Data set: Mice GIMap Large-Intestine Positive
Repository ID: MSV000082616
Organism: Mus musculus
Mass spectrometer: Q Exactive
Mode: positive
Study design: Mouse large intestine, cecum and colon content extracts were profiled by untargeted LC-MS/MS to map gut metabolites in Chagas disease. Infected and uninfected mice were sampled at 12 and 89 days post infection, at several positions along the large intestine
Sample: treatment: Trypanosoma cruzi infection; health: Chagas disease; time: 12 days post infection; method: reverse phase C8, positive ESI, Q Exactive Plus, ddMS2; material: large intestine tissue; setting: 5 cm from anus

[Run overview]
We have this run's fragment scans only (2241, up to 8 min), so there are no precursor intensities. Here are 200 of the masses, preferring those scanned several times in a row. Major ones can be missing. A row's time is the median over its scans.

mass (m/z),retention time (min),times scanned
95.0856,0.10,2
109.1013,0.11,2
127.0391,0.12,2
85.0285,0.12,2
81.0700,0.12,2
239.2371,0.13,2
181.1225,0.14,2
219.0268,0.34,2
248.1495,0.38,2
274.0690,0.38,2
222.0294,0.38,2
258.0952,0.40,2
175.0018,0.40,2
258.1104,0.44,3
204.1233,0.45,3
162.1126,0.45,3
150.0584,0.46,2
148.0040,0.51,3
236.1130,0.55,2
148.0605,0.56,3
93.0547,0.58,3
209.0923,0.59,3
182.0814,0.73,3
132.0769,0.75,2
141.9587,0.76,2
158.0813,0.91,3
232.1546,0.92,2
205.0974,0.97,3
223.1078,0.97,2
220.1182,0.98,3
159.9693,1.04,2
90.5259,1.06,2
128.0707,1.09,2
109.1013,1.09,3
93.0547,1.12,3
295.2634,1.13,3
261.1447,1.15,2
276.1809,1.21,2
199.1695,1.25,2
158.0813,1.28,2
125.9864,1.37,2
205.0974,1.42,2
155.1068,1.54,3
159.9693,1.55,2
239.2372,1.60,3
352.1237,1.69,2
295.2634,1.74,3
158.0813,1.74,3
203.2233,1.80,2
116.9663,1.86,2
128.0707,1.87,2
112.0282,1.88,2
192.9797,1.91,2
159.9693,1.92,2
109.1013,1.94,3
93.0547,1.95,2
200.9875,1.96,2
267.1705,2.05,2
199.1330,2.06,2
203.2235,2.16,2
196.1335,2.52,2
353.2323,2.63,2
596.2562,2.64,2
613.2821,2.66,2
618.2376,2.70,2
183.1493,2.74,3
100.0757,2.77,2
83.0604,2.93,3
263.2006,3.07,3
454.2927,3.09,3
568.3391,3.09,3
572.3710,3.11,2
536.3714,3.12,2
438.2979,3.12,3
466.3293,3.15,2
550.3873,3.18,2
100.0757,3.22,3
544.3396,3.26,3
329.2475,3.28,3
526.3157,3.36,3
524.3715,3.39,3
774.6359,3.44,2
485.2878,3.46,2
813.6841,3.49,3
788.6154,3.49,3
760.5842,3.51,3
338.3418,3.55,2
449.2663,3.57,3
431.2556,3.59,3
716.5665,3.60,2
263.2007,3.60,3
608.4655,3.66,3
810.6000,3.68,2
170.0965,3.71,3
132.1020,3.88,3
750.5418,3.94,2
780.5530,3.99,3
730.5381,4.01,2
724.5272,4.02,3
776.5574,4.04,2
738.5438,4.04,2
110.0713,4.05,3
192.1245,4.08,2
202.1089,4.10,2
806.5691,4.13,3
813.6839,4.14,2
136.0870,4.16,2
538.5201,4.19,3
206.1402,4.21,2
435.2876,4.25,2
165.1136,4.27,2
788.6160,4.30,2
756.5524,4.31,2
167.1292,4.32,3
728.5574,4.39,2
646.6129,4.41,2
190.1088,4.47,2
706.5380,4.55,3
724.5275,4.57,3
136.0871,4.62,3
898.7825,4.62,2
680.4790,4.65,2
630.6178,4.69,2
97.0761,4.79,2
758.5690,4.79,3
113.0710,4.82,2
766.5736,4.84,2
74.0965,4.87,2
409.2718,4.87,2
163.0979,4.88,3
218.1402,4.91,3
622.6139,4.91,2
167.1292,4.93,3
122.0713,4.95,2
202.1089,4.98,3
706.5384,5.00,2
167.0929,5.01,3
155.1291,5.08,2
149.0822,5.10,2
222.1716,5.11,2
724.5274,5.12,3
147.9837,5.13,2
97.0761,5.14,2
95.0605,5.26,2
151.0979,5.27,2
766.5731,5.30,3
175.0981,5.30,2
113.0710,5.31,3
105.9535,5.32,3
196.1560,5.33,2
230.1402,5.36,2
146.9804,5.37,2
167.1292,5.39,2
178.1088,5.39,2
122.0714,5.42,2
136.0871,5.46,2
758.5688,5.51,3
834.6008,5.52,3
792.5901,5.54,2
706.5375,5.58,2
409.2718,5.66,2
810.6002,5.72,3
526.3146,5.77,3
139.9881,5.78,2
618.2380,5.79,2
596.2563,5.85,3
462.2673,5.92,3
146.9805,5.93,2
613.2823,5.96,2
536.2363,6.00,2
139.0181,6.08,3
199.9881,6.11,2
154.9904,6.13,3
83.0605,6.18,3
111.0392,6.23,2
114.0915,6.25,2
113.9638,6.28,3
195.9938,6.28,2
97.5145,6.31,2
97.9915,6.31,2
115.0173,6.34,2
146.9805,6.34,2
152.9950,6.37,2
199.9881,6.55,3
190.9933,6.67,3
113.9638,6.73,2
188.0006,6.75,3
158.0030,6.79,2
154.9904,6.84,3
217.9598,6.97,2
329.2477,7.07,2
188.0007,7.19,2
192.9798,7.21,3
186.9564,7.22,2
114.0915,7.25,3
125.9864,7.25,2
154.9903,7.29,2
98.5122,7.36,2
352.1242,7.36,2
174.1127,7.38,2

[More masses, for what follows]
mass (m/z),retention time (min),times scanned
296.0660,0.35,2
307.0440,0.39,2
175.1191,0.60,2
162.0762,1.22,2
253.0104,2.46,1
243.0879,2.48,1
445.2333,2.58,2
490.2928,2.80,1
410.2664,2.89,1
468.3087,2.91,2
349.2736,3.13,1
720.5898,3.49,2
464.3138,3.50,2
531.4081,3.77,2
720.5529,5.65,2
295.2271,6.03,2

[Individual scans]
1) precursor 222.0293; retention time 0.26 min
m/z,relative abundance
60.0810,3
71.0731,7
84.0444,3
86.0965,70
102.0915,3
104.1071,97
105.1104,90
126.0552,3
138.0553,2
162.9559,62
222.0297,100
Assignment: [M+K]+ of C5H14NO4P, probably Phosphocholine, C[N+](C)(C)CCOP(=O)([O-])O. Class: Organic phosphoric acids and derivatives.
Assigned peaks: 86.0965 = C5H12N+ loss of H2KO4P | 104.1071 = C5H14NO+ choline | 162.9559 = C2H5KO4P+ loss of C3H9N | 222.0297 = C5H14KNO4P+ (precursor)
Candidates for C5H14NO4P [M+K]+, with the chance of each: Phosphocholine, C[N+](C)(C)CCOP(=O)([O-])O: 0.81 | not listed: 0.19

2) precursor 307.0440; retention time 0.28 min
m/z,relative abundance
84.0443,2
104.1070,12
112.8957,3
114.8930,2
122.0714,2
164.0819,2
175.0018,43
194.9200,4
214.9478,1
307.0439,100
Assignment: [M+K]+ of C10H12N4O5; best candidate, uncertain: Inosine, O=c1nc[nH]c2c1ncn2C1OC(CO)C(O)C1O. Another ion of the same compound would help confirm this.
Assigned peaks: 164.0819 = C8H10N3O+ loss of C2H2KNO4 | 175.0018 = C5H4KN4O+ loss of C5H8O4 | 307.0439 = C10H12KN4O5+ (precursor)

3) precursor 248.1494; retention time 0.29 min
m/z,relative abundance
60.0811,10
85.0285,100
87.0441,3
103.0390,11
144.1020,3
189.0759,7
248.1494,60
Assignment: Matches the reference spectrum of CAR 4:0;O: C11H21NO5, ion [M+H]+. The places of the oxygens and of any double bond are not determined. Compound class: acylcarnitine.
Assigned peaks: 60.0811 = C3H10N+ loss of C8H12O5 | 85.0285 = C4H5O2+ loss of C7H17NO3 | 103.0390 = C4H7O3+ loss of C7H15NO2 | 144.1020 = C7H14NO2+ loss of C4H8O3 | 189.0759 = C8H13O5+ loss of C3H9N | 248.1494 = C11H22NO5+ (precursor)

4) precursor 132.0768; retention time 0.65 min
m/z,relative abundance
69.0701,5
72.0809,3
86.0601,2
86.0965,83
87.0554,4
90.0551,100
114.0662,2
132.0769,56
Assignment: [M+H]+ of C4H9N3O2, probably Creatine, CN(CC(=O)O)C(=N)N. Class: Carboxylic acids and derivatives.
Assigned peaks: 90.0551 = C3H8NO2+ loss of CH2N2 | 132.0769 = C4H10N3O2+ (precursor)
Candidates for C4H9N3O2 [M+H]+, with the chance of each: Creatine, CN(CC(=O)O)C(=N)N: 0.88 | not listed: 0.12

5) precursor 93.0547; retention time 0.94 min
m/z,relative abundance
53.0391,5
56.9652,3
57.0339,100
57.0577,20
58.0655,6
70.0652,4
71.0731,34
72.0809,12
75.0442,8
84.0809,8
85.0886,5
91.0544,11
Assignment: [M+H]+ of C3H8O3, probably Glycerol, OCC(O)CO. Class: Organooxygen compounds.
Assigned peaks: 57.0339 = C3H5O+ loss of 2 H2O | 75.0442 = C3H7O2+ loss of H2O
Candidates for C3H8O3 [M+H]+, with the chance of each: Glycerol, OCC(O)CO: 0.80 | not listed: 0.20

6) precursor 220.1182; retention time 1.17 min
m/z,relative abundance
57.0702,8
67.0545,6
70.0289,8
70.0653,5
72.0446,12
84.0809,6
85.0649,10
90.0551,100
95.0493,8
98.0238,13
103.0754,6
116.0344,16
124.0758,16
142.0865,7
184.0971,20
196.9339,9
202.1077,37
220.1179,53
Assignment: C9H17NO5, seen as [M+H]+. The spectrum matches pantothenic acid, CC(C)(CO)C(O)C(=O)NCCC(=O)O (MSI level 2). Isomers are not excluded. Compound class: Organic oxygen compounds / Organooxygen compounds.
Assigned peaks: 57.0702 = C4H9+ loss of C5H9NO5 | 67.0545 = C5H7+ loss of C4H11NO5 | 70.0289 = C3H4NO+ loss of C6H14O4 | 72.0446 = C3H6NO+ loss of C6H12O4 | 85.0649 = C5H9O+ loss of C4H9NO4 | 90.0551 = C3H8NO2+ loss of C6H10O3 | 95.0493 = C6H7O+ | 98.0238 = C4H4NO2+ | 103.0754 = C5H11O2+ (piece *C(O)C(C)(C)CO) | 116.0344 = C4H6NO3+ (piece *C(=O)NCCC(=O)O) | 124.0758 = C7H10NO+ | 142.0865 = C7H12NO2+ loss of C2H6O3 | 184.0971 = C9H14NO3+ loss of 2 H2O | 202.1077 = C9H16NO4+ loss of H2O | 220.1179 = C9H18NO5+ (precursor)

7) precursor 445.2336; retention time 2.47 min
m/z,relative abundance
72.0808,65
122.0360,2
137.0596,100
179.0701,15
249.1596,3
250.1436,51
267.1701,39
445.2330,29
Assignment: [M+H]+ of C24H32N2O6; best candidate, uncertain: JBIR-94, COc1cc(CCC(=O)NCCCCNC(=O)CCc2ccc(O)c(OC)c2)ccc1O. Class: Phenols.
Assigned peaks: 72.0808 = C4H10N+ | 137.0596 = C8H9O2+ | 179.0701 = C10H11O3+ | 250.1436 = C14H20NO3+ loss of C10H13NO3 | 267.1701 = C14H23N2O3+ loss of C10H10O3 | 445.2330 = C24H33N2O6+ (precursor)
Candidates for C24H32N2O6 [M+H]+, with the chance of each: JBIR-94, COc1cc(CCC(=O)NCCCCNC(=O)CCc2ccc(O)c(OC)c2)ccc1O: 0.69 | not listed: 0.31

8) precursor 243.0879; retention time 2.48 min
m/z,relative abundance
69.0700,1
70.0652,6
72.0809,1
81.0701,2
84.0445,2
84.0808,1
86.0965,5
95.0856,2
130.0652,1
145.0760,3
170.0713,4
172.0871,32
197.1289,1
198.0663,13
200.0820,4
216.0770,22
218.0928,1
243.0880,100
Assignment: C12H10N4O2, seen as [M+H]+. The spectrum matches lumichrome, Cc1cc2nc3nc(O)nc(O)c3nc2cc1C (MSI level 2). Belongs to Pteridines and derivatives.
Assigned peaks: 130.0652 = C9H8N+ loss of C3H3N3O2 | 145.0760 = C9H9N2+ loss of C3H2N2O2 | 170.0713 = C10H8N3+ loss of C2H3NO2 | 172.0871 = C10H10N3+ loss of C2HNO2 | 198.0663 = C11H8N3O+ loss of CH3NO | 200.0820 = C11H10N3O+ loss of HNCO | 216.0770 = C11H10N3O2+ loss of HCN | 243.0880 = C12H11N4O2+ (precursor)

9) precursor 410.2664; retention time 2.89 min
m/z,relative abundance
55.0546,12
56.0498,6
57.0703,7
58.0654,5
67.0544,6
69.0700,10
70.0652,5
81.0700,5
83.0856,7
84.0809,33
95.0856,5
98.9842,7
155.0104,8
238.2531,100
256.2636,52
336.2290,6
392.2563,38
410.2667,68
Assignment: Likely the lipid LPE O-14:1 (C19H40NO6P, [M+H]+).
Assigned peaks: 55.0546 = C4H7+ | 56.0498 = C3H6N+ | 57.0703 = C4H9+ | 58.0654 = C3H8N+ | 67.0544 = C5H7+ | 69.0700 = C5H9+ | 70.0652 = C4H8N+ | 81.0700 = C6H9+ | 83.0856 = C6H11+ | 84.0809 = C5H10N+ | 95.0856 = C7H11+ | 98.9842 = H4O4P+ | 155.0104 = C3H8O5P+ | 238.2531 = C16H32N+ loss of C3H9O6P | 256.2636 = C16H34NO+ loss of C3H7O5P | 336.2290 = C16H35NO4P+ loss of C3H6O2 | 392.2563 = C19H39NO5P+ loss of H2O | 410.2667 = C19H41NO6P+ (precursor)

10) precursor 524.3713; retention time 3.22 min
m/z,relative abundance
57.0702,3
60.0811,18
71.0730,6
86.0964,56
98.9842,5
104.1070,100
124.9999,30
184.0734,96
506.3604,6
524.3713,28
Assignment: Fragments are those of a lysophosphatidylcholine. Mass fits LPC 18:0, C26H54NO7P, as [M+H]+.
Assigned peaks: 60.0811 = C3H10N+ | 86.0964 = C5H12N+ | 98.9842 = H4O4P+ | 104.1070 = C5H14NO+ | 124.9999 = C2H6O4P+ | 184.0734 = C5H15NO4P+ | 506.3604 = C26H53NO6P+ loss of H2O | 524.3713 = C26H55NO7P+ (precursor)

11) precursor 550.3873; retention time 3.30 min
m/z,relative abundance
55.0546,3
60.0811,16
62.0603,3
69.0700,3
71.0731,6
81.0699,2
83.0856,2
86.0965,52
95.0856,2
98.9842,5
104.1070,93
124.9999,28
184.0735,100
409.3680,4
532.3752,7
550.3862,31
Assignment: LPC 20:1, C28H56NO7P, [M+H]+; lysophosphatidylcholine by its class-specific fragments. The chain is known only by its carbons and double bonds.
Assigned peaks: 60.0811 = C3H10N+ | 86.0965 = C5H12N+ | 98.9842 = H4O4P+ | 104.1070 = C5H14NO+ | 124.9999 = C2H6O4P+ | 184.0735 = C5H15NO4P+ | 532.3752 = C28H55NO6P+ loss of H2O | 550.3862 = C28H57NO7P+ (precursor)

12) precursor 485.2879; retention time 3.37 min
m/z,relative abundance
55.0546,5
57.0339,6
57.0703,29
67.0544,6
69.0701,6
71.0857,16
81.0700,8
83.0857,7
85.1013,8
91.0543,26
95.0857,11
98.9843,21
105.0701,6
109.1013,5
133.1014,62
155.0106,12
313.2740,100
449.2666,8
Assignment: A weak lead: LPG 16:0, C22H45O9P, [M+H]+.
Assigned peaks: 55.0546 = C4H7+ | 57.0339 = C3H5O+ | 57.0703 = C4H9+ | 67.0544 = C5H7+ | 69.0701 = C5H9+ | 71.0857 = C5H11+ | 81.0700 = C6H9+ | 83.0857 = C6H11+ | 85.1013 = C6H13+ | 91.0543 = C7H7+ | 95.0857 = C7H11+ | 98.9843 = H4O4P+ | 105.0701 = C8H9+ | 109.1013 = C8H13+ | 133.1014 = C10H13+ | 155.0106 = C3H8O5P+ | 313.2740 = C19H37O3+ loss of C3H9O6P | 449.2666 = C22H42O7P+ loss of 2 H2O

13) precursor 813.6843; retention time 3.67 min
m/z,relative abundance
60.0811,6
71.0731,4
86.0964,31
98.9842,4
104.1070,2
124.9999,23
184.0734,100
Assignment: [M+H]+ of SM 42:2;O2, C47H93N2O6P (rule-based lipid annotation).
Assigned peaks: 60.0811 = C3H10N+ | 86.0964 = C5H12N+ | 124.9999 = C2H6O4P+ | 184.0734 = C5H15NO4P+

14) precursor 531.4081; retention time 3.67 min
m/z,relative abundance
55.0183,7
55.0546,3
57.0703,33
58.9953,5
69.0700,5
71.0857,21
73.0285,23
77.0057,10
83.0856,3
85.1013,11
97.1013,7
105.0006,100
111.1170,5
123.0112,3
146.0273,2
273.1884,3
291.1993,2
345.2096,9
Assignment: [M+H]+ of C30H58O5S; probably CCCCCCCCCCCCOC(=O)CCSCCC(=O)OCCCCCCC(O)CCCCC or a near isomer. Class: Carboxylic acids and derivatives.
Assigned peaks: 55.0183 = C3H3O+ | 57.0703 = C4H9+ | 58.9953 = C2H3S+ | 69.0700 = C5H9+ | 71.0857 = C5H11+ | 73.0285 = C3H5O2+ | 77.0057 = C2H5OS+ | 85.1013 = C6H13+ | 97.1013 = C7H13+ | 105.0006 = C3H5O2S+ | 111.1170 = C8H15+ | 345.2096 = C18H33O4S+ loss of C12H26O

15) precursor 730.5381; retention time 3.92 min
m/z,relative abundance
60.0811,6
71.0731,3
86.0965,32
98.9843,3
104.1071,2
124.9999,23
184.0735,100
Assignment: [M+H]+ of PC 32:2, C40H76NO8P (rule-based lipid annotation).
Assigned peaks: 60.0811 = C3H10N+ | 86.0965 = C5H12N+ | 124.9999 = C2H6O4P+ | 184.0735 = C5H15NO4P+

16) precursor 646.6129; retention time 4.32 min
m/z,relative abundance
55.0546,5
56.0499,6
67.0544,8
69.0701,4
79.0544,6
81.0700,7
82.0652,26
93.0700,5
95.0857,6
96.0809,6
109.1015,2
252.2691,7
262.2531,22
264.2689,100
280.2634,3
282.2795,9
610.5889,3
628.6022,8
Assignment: Fragments are those of a ceramide. Mass fits Cer 18:1;O2/24:2, C42H79NO3, as [M+H]+.
Assigned peaks: 55.0546 = C4H7+ | 56.0499 = C3H6N+ | 67.0544 = C5H7+ | 79.0544 = C6H7+ | 81.0700 = C6H9+ | 82.0652 = C5H8N+ | 93.0700 = C7H9+ | 95.0857 = C7H11+ | 96.0809 = C6H10N+ | 252.2691 = C17H34N+ | 262.2531 = C18H32N+ | 264.2689 = C18H34N+ | 282.2795 = C18H36NO+ | 628.6022 = C42H78NO2+ loss of H2O

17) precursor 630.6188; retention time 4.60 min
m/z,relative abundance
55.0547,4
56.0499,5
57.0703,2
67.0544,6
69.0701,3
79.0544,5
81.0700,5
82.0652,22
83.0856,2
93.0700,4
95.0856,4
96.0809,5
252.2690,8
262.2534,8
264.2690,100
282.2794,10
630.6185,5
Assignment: [M+H-H2O]+ of Cer 18:1;O2/24:1, C42H81NO3 (rule-based lipid annotation). Double-bond positions are not determined.
Assigned peaks: 56.0499 = C3H6N+ | 67.0544 = C5H7+ | 79.0544 = C6H7+ | 81.0700 = C6H9+ | 82.0652 = C5H8N+ | 96.0809 = C6H10N+ | 252.2690 = C17H34N+ | 262.2534 = C18H32N+ | 264.2690 = C18H34N+ | 282.2794 = C18H36NO+ | 630.6185 = C42H80NO2+ (precursor)

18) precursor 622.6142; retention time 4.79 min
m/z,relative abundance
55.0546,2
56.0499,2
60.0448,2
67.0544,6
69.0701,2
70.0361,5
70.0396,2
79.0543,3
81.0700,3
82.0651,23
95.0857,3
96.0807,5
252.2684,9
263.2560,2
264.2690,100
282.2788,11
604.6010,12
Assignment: Cer 18:1;O2/22:0, C40H79NO3, [M+H]+; ceramide by its class-specific fragments. Double-bond positions are not determined.
Assigned peaks: 67.0544 = C5H7+ | 82.0651 = C5H8N+ | 96.0807 = C6H10N+ | 252.2684 = C17H34N+ | 264.2690 = C18H34N+ | 282.2788 = C18H36NO+

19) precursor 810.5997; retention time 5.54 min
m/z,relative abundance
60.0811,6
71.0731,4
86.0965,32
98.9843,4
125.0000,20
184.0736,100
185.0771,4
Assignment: Fragments are those of a phosphatidylcholine. Mass fits PC 38:4, C46H84NO8P, as [M+H]+.
Assigned peaks: 60.0811 = C3H10N+ | 86.0965 = C5H12N+ | 125.0000 = C2H6O4P+ | 184.0736 = C5H15NO4P+

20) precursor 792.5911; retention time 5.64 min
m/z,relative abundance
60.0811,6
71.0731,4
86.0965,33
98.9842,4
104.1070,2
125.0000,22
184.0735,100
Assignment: ether phosphatidylcholine; PC O-38:6; C46H82NO7P; [M+H]+. Only the total of carbons and double bonds is known.
Assigned peaks: 60.0811 = C3H10N+ | 86.0965 = C5H12N+ | 125.0000 = C2H6O4P+ | 184.0735 = C5H15NO4P+

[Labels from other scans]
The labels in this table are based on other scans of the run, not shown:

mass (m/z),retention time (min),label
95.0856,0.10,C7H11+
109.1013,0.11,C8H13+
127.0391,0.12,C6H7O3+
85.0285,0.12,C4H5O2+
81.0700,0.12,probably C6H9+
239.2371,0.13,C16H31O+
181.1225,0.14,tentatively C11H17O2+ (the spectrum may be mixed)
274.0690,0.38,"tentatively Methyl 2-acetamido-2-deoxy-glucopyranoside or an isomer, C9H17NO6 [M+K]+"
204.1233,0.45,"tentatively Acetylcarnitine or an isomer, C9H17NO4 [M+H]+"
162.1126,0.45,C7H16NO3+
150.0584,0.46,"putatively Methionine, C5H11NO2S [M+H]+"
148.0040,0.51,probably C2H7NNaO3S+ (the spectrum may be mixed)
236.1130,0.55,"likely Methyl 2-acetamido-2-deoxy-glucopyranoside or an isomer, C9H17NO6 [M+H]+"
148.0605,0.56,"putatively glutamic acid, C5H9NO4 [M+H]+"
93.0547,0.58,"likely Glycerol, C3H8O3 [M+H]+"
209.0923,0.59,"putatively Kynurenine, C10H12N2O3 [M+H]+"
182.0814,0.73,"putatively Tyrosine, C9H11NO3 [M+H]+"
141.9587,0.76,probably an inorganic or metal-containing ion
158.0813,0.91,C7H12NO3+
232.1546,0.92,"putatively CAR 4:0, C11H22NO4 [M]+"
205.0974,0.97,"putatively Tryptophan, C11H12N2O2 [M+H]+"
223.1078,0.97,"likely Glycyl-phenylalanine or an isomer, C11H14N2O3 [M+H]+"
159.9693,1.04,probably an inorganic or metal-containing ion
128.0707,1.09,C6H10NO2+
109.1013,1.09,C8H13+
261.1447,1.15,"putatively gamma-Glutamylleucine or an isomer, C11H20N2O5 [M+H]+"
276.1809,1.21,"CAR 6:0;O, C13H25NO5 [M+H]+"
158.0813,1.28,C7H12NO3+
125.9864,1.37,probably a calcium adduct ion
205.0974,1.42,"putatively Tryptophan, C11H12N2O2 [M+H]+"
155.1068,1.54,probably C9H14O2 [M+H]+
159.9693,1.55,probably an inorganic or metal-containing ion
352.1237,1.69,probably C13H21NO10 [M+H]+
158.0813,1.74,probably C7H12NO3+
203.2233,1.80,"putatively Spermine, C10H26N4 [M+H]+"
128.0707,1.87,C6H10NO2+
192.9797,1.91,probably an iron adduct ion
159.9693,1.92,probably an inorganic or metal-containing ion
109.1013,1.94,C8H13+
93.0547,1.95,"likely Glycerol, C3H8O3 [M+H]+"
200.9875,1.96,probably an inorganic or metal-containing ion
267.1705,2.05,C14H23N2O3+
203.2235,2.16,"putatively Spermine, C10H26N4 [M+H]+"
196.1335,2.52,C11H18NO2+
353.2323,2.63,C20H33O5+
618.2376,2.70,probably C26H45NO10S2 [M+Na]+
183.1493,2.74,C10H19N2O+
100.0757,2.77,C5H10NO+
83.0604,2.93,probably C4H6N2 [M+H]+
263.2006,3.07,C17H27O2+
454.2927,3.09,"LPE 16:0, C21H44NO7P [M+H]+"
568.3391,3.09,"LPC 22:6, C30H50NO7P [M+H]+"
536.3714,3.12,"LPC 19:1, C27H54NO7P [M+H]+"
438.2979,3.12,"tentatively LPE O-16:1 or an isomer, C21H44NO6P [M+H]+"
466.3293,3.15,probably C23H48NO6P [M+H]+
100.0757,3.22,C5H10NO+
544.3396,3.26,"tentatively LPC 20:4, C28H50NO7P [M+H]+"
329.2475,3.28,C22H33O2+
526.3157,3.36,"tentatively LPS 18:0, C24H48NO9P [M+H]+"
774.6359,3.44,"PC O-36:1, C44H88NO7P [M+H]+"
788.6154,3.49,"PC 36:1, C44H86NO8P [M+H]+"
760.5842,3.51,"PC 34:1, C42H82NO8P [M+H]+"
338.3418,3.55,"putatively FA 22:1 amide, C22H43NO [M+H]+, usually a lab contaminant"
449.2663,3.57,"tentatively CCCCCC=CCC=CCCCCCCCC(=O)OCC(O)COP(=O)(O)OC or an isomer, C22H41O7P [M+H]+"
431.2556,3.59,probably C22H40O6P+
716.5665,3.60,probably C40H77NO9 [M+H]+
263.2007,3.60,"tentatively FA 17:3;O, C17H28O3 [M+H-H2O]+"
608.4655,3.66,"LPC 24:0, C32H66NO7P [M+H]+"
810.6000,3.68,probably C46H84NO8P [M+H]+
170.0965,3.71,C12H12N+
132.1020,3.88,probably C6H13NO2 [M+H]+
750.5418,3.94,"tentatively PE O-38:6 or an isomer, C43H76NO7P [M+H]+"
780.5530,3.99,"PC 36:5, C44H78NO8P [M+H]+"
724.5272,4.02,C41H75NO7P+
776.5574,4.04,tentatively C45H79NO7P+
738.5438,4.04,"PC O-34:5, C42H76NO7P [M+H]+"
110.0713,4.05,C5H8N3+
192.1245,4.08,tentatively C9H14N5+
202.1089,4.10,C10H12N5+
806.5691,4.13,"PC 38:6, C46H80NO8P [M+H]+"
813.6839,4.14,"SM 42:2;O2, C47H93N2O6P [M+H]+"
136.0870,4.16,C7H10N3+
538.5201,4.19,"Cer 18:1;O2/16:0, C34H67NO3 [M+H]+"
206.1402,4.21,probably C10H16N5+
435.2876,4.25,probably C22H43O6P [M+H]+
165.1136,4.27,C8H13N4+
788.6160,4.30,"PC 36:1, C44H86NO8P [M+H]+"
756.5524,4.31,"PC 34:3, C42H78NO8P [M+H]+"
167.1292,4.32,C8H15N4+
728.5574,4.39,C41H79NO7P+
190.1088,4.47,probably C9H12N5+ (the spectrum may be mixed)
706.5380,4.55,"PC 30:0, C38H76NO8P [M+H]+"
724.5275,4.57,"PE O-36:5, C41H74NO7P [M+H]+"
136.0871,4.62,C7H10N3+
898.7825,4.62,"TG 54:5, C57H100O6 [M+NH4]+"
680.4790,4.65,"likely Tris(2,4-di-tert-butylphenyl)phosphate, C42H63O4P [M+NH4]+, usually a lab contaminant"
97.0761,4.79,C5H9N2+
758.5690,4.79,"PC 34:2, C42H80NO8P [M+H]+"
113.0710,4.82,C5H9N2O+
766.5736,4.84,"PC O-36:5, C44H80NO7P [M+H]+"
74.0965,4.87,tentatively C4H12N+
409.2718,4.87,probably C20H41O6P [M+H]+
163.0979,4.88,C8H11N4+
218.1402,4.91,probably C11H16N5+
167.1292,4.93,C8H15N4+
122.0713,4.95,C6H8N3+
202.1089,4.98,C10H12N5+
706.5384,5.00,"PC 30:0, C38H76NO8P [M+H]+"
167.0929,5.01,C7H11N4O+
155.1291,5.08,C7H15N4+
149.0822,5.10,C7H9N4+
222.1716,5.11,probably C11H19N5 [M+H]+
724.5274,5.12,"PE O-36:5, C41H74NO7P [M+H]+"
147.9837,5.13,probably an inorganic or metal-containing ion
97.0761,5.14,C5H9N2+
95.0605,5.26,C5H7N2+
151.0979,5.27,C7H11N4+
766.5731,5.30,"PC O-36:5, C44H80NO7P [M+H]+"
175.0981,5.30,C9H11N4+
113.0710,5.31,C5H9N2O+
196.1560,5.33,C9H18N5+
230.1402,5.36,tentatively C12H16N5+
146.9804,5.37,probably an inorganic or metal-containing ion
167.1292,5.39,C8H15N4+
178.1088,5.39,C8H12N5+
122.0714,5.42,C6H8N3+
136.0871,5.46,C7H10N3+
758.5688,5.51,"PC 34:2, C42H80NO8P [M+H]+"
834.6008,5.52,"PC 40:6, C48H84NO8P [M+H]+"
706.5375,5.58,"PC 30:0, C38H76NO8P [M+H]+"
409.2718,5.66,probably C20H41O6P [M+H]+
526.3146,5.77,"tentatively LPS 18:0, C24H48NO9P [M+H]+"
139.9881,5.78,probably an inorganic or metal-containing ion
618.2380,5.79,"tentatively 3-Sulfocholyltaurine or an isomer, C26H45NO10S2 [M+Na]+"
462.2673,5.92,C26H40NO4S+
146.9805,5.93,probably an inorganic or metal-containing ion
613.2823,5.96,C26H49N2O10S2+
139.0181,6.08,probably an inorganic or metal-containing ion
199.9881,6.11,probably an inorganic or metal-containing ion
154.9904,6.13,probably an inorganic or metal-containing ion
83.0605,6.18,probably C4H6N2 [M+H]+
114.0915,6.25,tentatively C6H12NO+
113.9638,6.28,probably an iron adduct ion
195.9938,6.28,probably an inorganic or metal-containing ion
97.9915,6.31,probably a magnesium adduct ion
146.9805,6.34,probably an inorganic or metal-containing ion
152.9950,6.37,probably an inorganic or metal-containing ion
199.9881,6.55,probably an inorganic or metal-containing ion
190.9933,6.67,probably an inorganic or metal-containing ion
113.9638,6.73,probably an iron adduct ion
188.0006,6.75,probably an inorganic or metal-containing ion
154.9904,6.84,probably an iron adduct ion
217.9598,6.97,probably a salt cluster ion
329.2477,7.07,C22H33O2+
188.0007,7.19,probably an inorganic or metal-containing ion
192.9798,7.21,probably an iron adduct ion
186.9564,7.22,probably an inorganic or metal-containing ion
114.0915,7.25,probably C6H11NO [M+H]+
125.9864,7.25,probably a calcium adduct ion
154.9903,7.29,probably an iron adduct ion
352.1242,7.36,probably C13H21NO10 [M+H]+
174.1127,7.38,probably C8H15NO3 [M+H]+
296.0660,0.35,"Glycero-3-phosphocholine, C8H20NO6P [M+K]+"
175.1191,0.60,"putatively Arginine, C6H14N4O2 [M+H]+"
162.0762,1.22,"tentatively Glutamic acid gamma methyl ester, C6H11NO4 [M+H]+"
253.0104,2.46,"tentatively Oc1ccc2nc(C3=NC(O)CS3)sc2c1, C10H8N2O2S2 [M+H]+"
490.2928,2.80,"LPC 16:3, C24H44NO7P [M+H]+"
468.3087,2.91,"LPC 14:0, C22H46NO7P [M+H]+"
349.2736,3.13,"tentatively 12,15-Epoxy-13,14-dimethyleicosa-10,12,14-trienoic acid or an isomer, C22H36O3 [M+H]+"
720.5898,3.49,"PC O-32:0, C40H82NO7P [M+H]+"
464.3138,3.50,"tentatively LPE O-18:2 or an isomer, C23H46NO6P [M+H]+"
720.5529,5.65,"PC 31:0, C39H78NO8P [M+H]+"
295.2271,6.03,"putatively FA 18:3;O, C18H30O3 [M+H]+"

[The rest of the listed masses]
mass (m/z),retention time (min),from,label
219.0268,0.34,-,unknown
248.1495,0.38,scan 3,"putatively CAR 4:0;O, C11H21NO5 [M+H]+"
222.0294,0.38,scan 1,"likely Phosphocholine, C5H14NO4P [M+K]+"
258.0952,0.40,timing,probably [M+Na]+ of the molecule that gives 274.0690 (tentatively Methyl 2-acetamido-2-deoxy-glucopyranoside or an isomer)
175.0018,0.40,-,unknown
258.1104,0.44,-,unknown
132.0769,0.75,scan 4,"likely Creatine, C4H9N3O2 [M+H]+"
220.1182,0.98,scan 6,"putatively pantothenic acid, C9H17NO5 [M+H]+"
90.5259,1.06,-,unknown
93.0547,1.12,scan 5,"likely Glycerol, C3H8O3 [M+H]+"
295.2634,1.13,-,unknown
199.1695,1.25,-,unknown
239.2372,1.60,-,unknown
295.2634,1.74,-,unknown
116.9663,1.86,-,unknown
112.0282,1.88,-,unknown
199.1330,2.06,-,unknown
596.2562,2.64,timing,probably [M+H]+ of the molecule that gives 618.2376 (C26H45NO10S2)
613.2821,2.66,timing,probably [M+NH4]+ of the molecule that gives 618.2376 (C26H45NO10S2)
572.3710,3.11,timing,probably [M+Na]+ of the molecule that gives 550.3873 (LPC 20:1)
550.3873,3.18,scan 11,"LPC 20:1, C28H56NO7P [M+H]+"
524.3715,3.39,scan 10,"LPC 18:0, C26H54NO7P [M+H]+"
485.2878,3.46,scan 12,"tentatively LPG 16:0, C22H45O9P [M+H]+"
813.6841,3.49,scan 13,"SM 42:2;O2, C47H93N2O6P [M+H]+"
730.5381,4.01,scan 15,"PC 32:2, C40H76NO8P [M+H]+"
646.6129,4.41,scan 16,"Cer 18:1;O2/24:2, C42H79NO3 [M+H]+"
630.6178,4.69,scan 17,"Cer 18:1;O2/24:1, C42H81NO3 [M+H-H2O]+"
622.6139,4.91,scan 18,"Cer 18:1;O2/22:0, C40H79NO3 [M+H]+"
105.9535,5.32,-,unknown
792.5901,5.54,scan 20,"PC O-38:6, C46H82NO7P [M+H]+"
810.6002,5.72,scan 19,"PC 38:4, C46H84NO8P [M+H]+"
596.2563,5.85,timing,probably [M+H]+ of the molecule that gives 618.2380 (tentatively 3-Sulfocholyltaurine or an isomer)
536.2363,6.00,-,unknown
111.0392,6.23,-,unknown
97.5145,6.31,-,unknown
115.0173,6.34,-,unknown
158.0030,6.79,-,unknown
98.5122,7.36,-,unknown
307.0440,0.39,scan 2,"tentatively Inosine, C10H12N4O5 [M+K]+"
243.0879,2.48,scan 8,"putatively lumichrome, C12H10N4O2 [M+H]+"
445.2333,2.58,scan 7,"tentatively JBIR-94, C24H32N2O6 [M+H]+"
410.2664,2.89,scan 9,"likely LPE O-14:1, C19H40NO6P [M+H]+"
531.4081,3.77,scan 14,"likely CCCCCCCCCCCCOC(=O)CCSCCC(=O)OCCCCCCC(O)CCCCC or an isomer, C30H58O5S [M+H]+, usually a lab contaminant"

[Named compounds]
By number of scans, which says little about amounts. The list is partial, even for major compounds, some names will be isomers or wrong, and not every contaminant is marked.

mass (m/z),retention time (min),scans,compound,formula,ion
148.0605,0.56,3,putatively glutamic acid,C5H9NO4,[M+H]+
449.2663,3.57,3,tentatively CCCCCC=CCC=CCCCCCCCC(=O)OCC(O)COP(=O)(O)OC or an isomer,C22H41O7P,[M+H]+
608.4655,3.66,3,LPC 24:0,C32H66NO7P,[M+H]+
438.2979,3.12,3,tentatively LPE O-16:1 or an isomer,C21H44NO6P,[M+H]+
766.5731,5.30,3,PC O-36:5,C44H80NO7P,[M+H]+
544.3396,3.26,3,tentatively LPC 20:4,C28H50NO7P,[M+H]+
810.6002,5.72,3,PC 38:4,C46H84NO8P,[M+H]+
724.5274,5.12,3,PE O-36:5,C41H74NO7P,[M+H]+
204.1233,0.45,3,tentatively Acetylcarnitine or an isomer,C9H17NO4,[M+H]+
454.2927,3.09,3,LPE 16:0,C21H44NO7P,[M+H]+
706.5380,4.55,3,PC 30:0,C38H76NO8P,[M+H]+
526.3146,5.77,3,tentatively LPS 18:0,C24H48NO9P,[M+H]+
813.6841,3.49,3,SM 42:2;O2,C47H93N2O6P,[M+H]+
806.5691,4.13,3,PC 38:6,C46H80NO8P,[M+H]+
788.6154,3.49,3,PC 36:1,C44H86NO8P,[M+H]+
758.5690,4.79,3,PC 34:2,C42H80NO8P,[M+H]+
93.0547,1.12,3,likely Glycerol,C3H8O3,[M+H]+
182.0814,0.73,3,putatively Tyrosine,C9H11NO3,[M+H]+
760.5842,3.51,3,PC 34:1,C42H82NO8P,[M+H]+
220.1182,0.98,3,putatively pantothenic acid,C9H17NO5,[M+H]+
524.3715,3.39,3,LPC 18:0,C26H54NO7P,[M+H]+
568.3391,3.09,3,LPC 22:6,C30H50NO7P,[M+H]+
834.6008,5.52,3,PC 40:6,C48H84NO8P,[M+H]+
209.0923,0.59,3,putatively Kynurenine,C10H12N2O3,[M+H]+
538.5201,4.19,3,Cer 18:1;O2/16:0,C34H67NO3,[M+H]+
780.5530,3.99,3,PC 36:5,C44H78NO8P,[M+H]+
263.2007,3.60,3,tentatively FA 17:3;O,C17H28O3,[M+H-H2O]+
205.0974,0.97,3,putatively Tryptophan,C11H12N2O2,[M+H]+
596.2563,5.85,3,tentatively 3-Sulfocholyltaurine or an isomer,C26H45NO10S2,probably [M+H]+
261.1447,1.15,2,putatively gamma-Glutamylleucine or an isomer,C11H20N2O5,[M+H]+
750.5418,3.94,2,tentatively PE O-38:6 or an isomer,C43H76NO7P,[M+H]+
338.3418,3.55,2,"putatively FA 22:1 amide, usually a lab contaminant",C22H43NO,[M+H]+
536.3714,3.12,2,LPC 19:1,C27H54NO7P,[M+H]+
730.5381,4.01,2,PC 32:2,C40H76NO8P,[M+H]+
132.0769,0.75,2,likely Creatine,C4H9N3O2,[M+H]+
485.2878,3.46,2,tentatively LPG 16:0,C22H45O9P,[M+H]+
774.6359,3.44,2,PC O-36:1,C44H88NO7P,[M+H]+
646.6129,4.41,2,Cer 18:1;O2/24:2,C42H79NO3,[M+H]+
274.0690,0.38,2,tentatively Methyl 2-acetamido-2-deoxy-glucopyranoside or an isomer,C9H17NO6,[M+K]+
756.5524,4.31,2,PC 34:3,C42H78NO8P,[M+H]+
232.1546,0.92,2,putatively CAR 4:0,C11H22NO4,[M]+
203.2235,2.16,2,putatively Spermine,C10H26N4,[M+H]+
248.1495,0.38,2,putatively CAR 4:0;O,C11H21NO5,[M+H]+
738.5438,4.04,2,PC O-34:5,C42H76NO7P,[M+H]+
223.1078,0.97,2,likely Glycyl-phenylalanine or an isomer,C11H14N2O3,[M+H]+
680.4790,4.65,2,"likely Tris(2,4-di-tert-butylphenyl)phosphate, usually a lab contaminant",C42H63O4P,[M+NH4]+
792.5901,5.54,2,PC O-38:6,C46H82NO7P,[M+H]+
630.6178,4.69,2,Cer 18:1;O2/24:1,C42H81NO3,[M+H-H2O]+
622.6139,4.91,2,Cer 18:1;O2/22:0,C40H79NO3,[M+H]+
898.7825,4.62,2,TG 54:5,C57H100O6,[M+NH4]+
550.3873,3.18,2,LPC 20:1,C28H56NO7P,[M+H]+
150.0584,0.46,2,putatively Methionine,C5H11NO2S,[M+H]+
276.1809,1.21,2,CAR 6:0;O,C13H25NO5,[M+H]+
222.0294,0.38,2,likely Phosphocholine,C5H14NO4P,[M+K]+
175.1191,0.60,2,putatively Arginine,C6H14N4O2,[M+H]+
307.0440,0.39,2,tentatively Inosine,C10H12N4O5,[M+K]+
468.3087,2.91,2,LPC 14:0,C22H46NO7P,[M+H]+
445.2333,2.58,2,tentatively JBIR-94,C24H32N2O6,[M+H]+
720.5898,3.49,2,PC O-32:0,C40H82NO7P,[M+H]+
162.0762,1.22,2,tentatively Glutamic acid gamma methyl ester,C6H11NO4,[M+H]+
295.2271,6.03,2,putatively FA 18:3;O,C18H30O3,[M+H]+
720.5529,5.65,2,PC 31:0,C39H78NO8P,[M+H]+
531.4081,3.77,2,"likely CCCCCCCCCCCCOC(=O)CCSCCC(=O)OCCCCCCC(O)CCCCC or an isomer, usually a lab contaminant",C30H58O5S,[M+H]+
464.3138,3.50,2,tentatively LPE O-18:2 or an isomer,C23H46NO6P,[M+H]+
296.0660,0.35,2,Glycero-3-phosphocholine,C8H20NO6P,[M+K]+
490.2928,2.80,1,LPC 16:3,C24H44NO7P,[M+H]+
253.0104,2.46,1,tentatively Oc1ccc2nc(C3=NC(O)CS3)sc2c1,C10H8N2O2S2,[M+H]+
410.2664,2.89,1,likely LPE O-14:1,C19H40NO6P,[M+H]+
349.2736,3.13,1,"tentatively 12,15-Epoxy-13,14-dimethyleicosa-10,12,14-trienoic acid or an isomer",C22H36O3,[M+H]+
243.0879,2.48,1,putatively lumichrome,C12H10N4O2,[M+H]+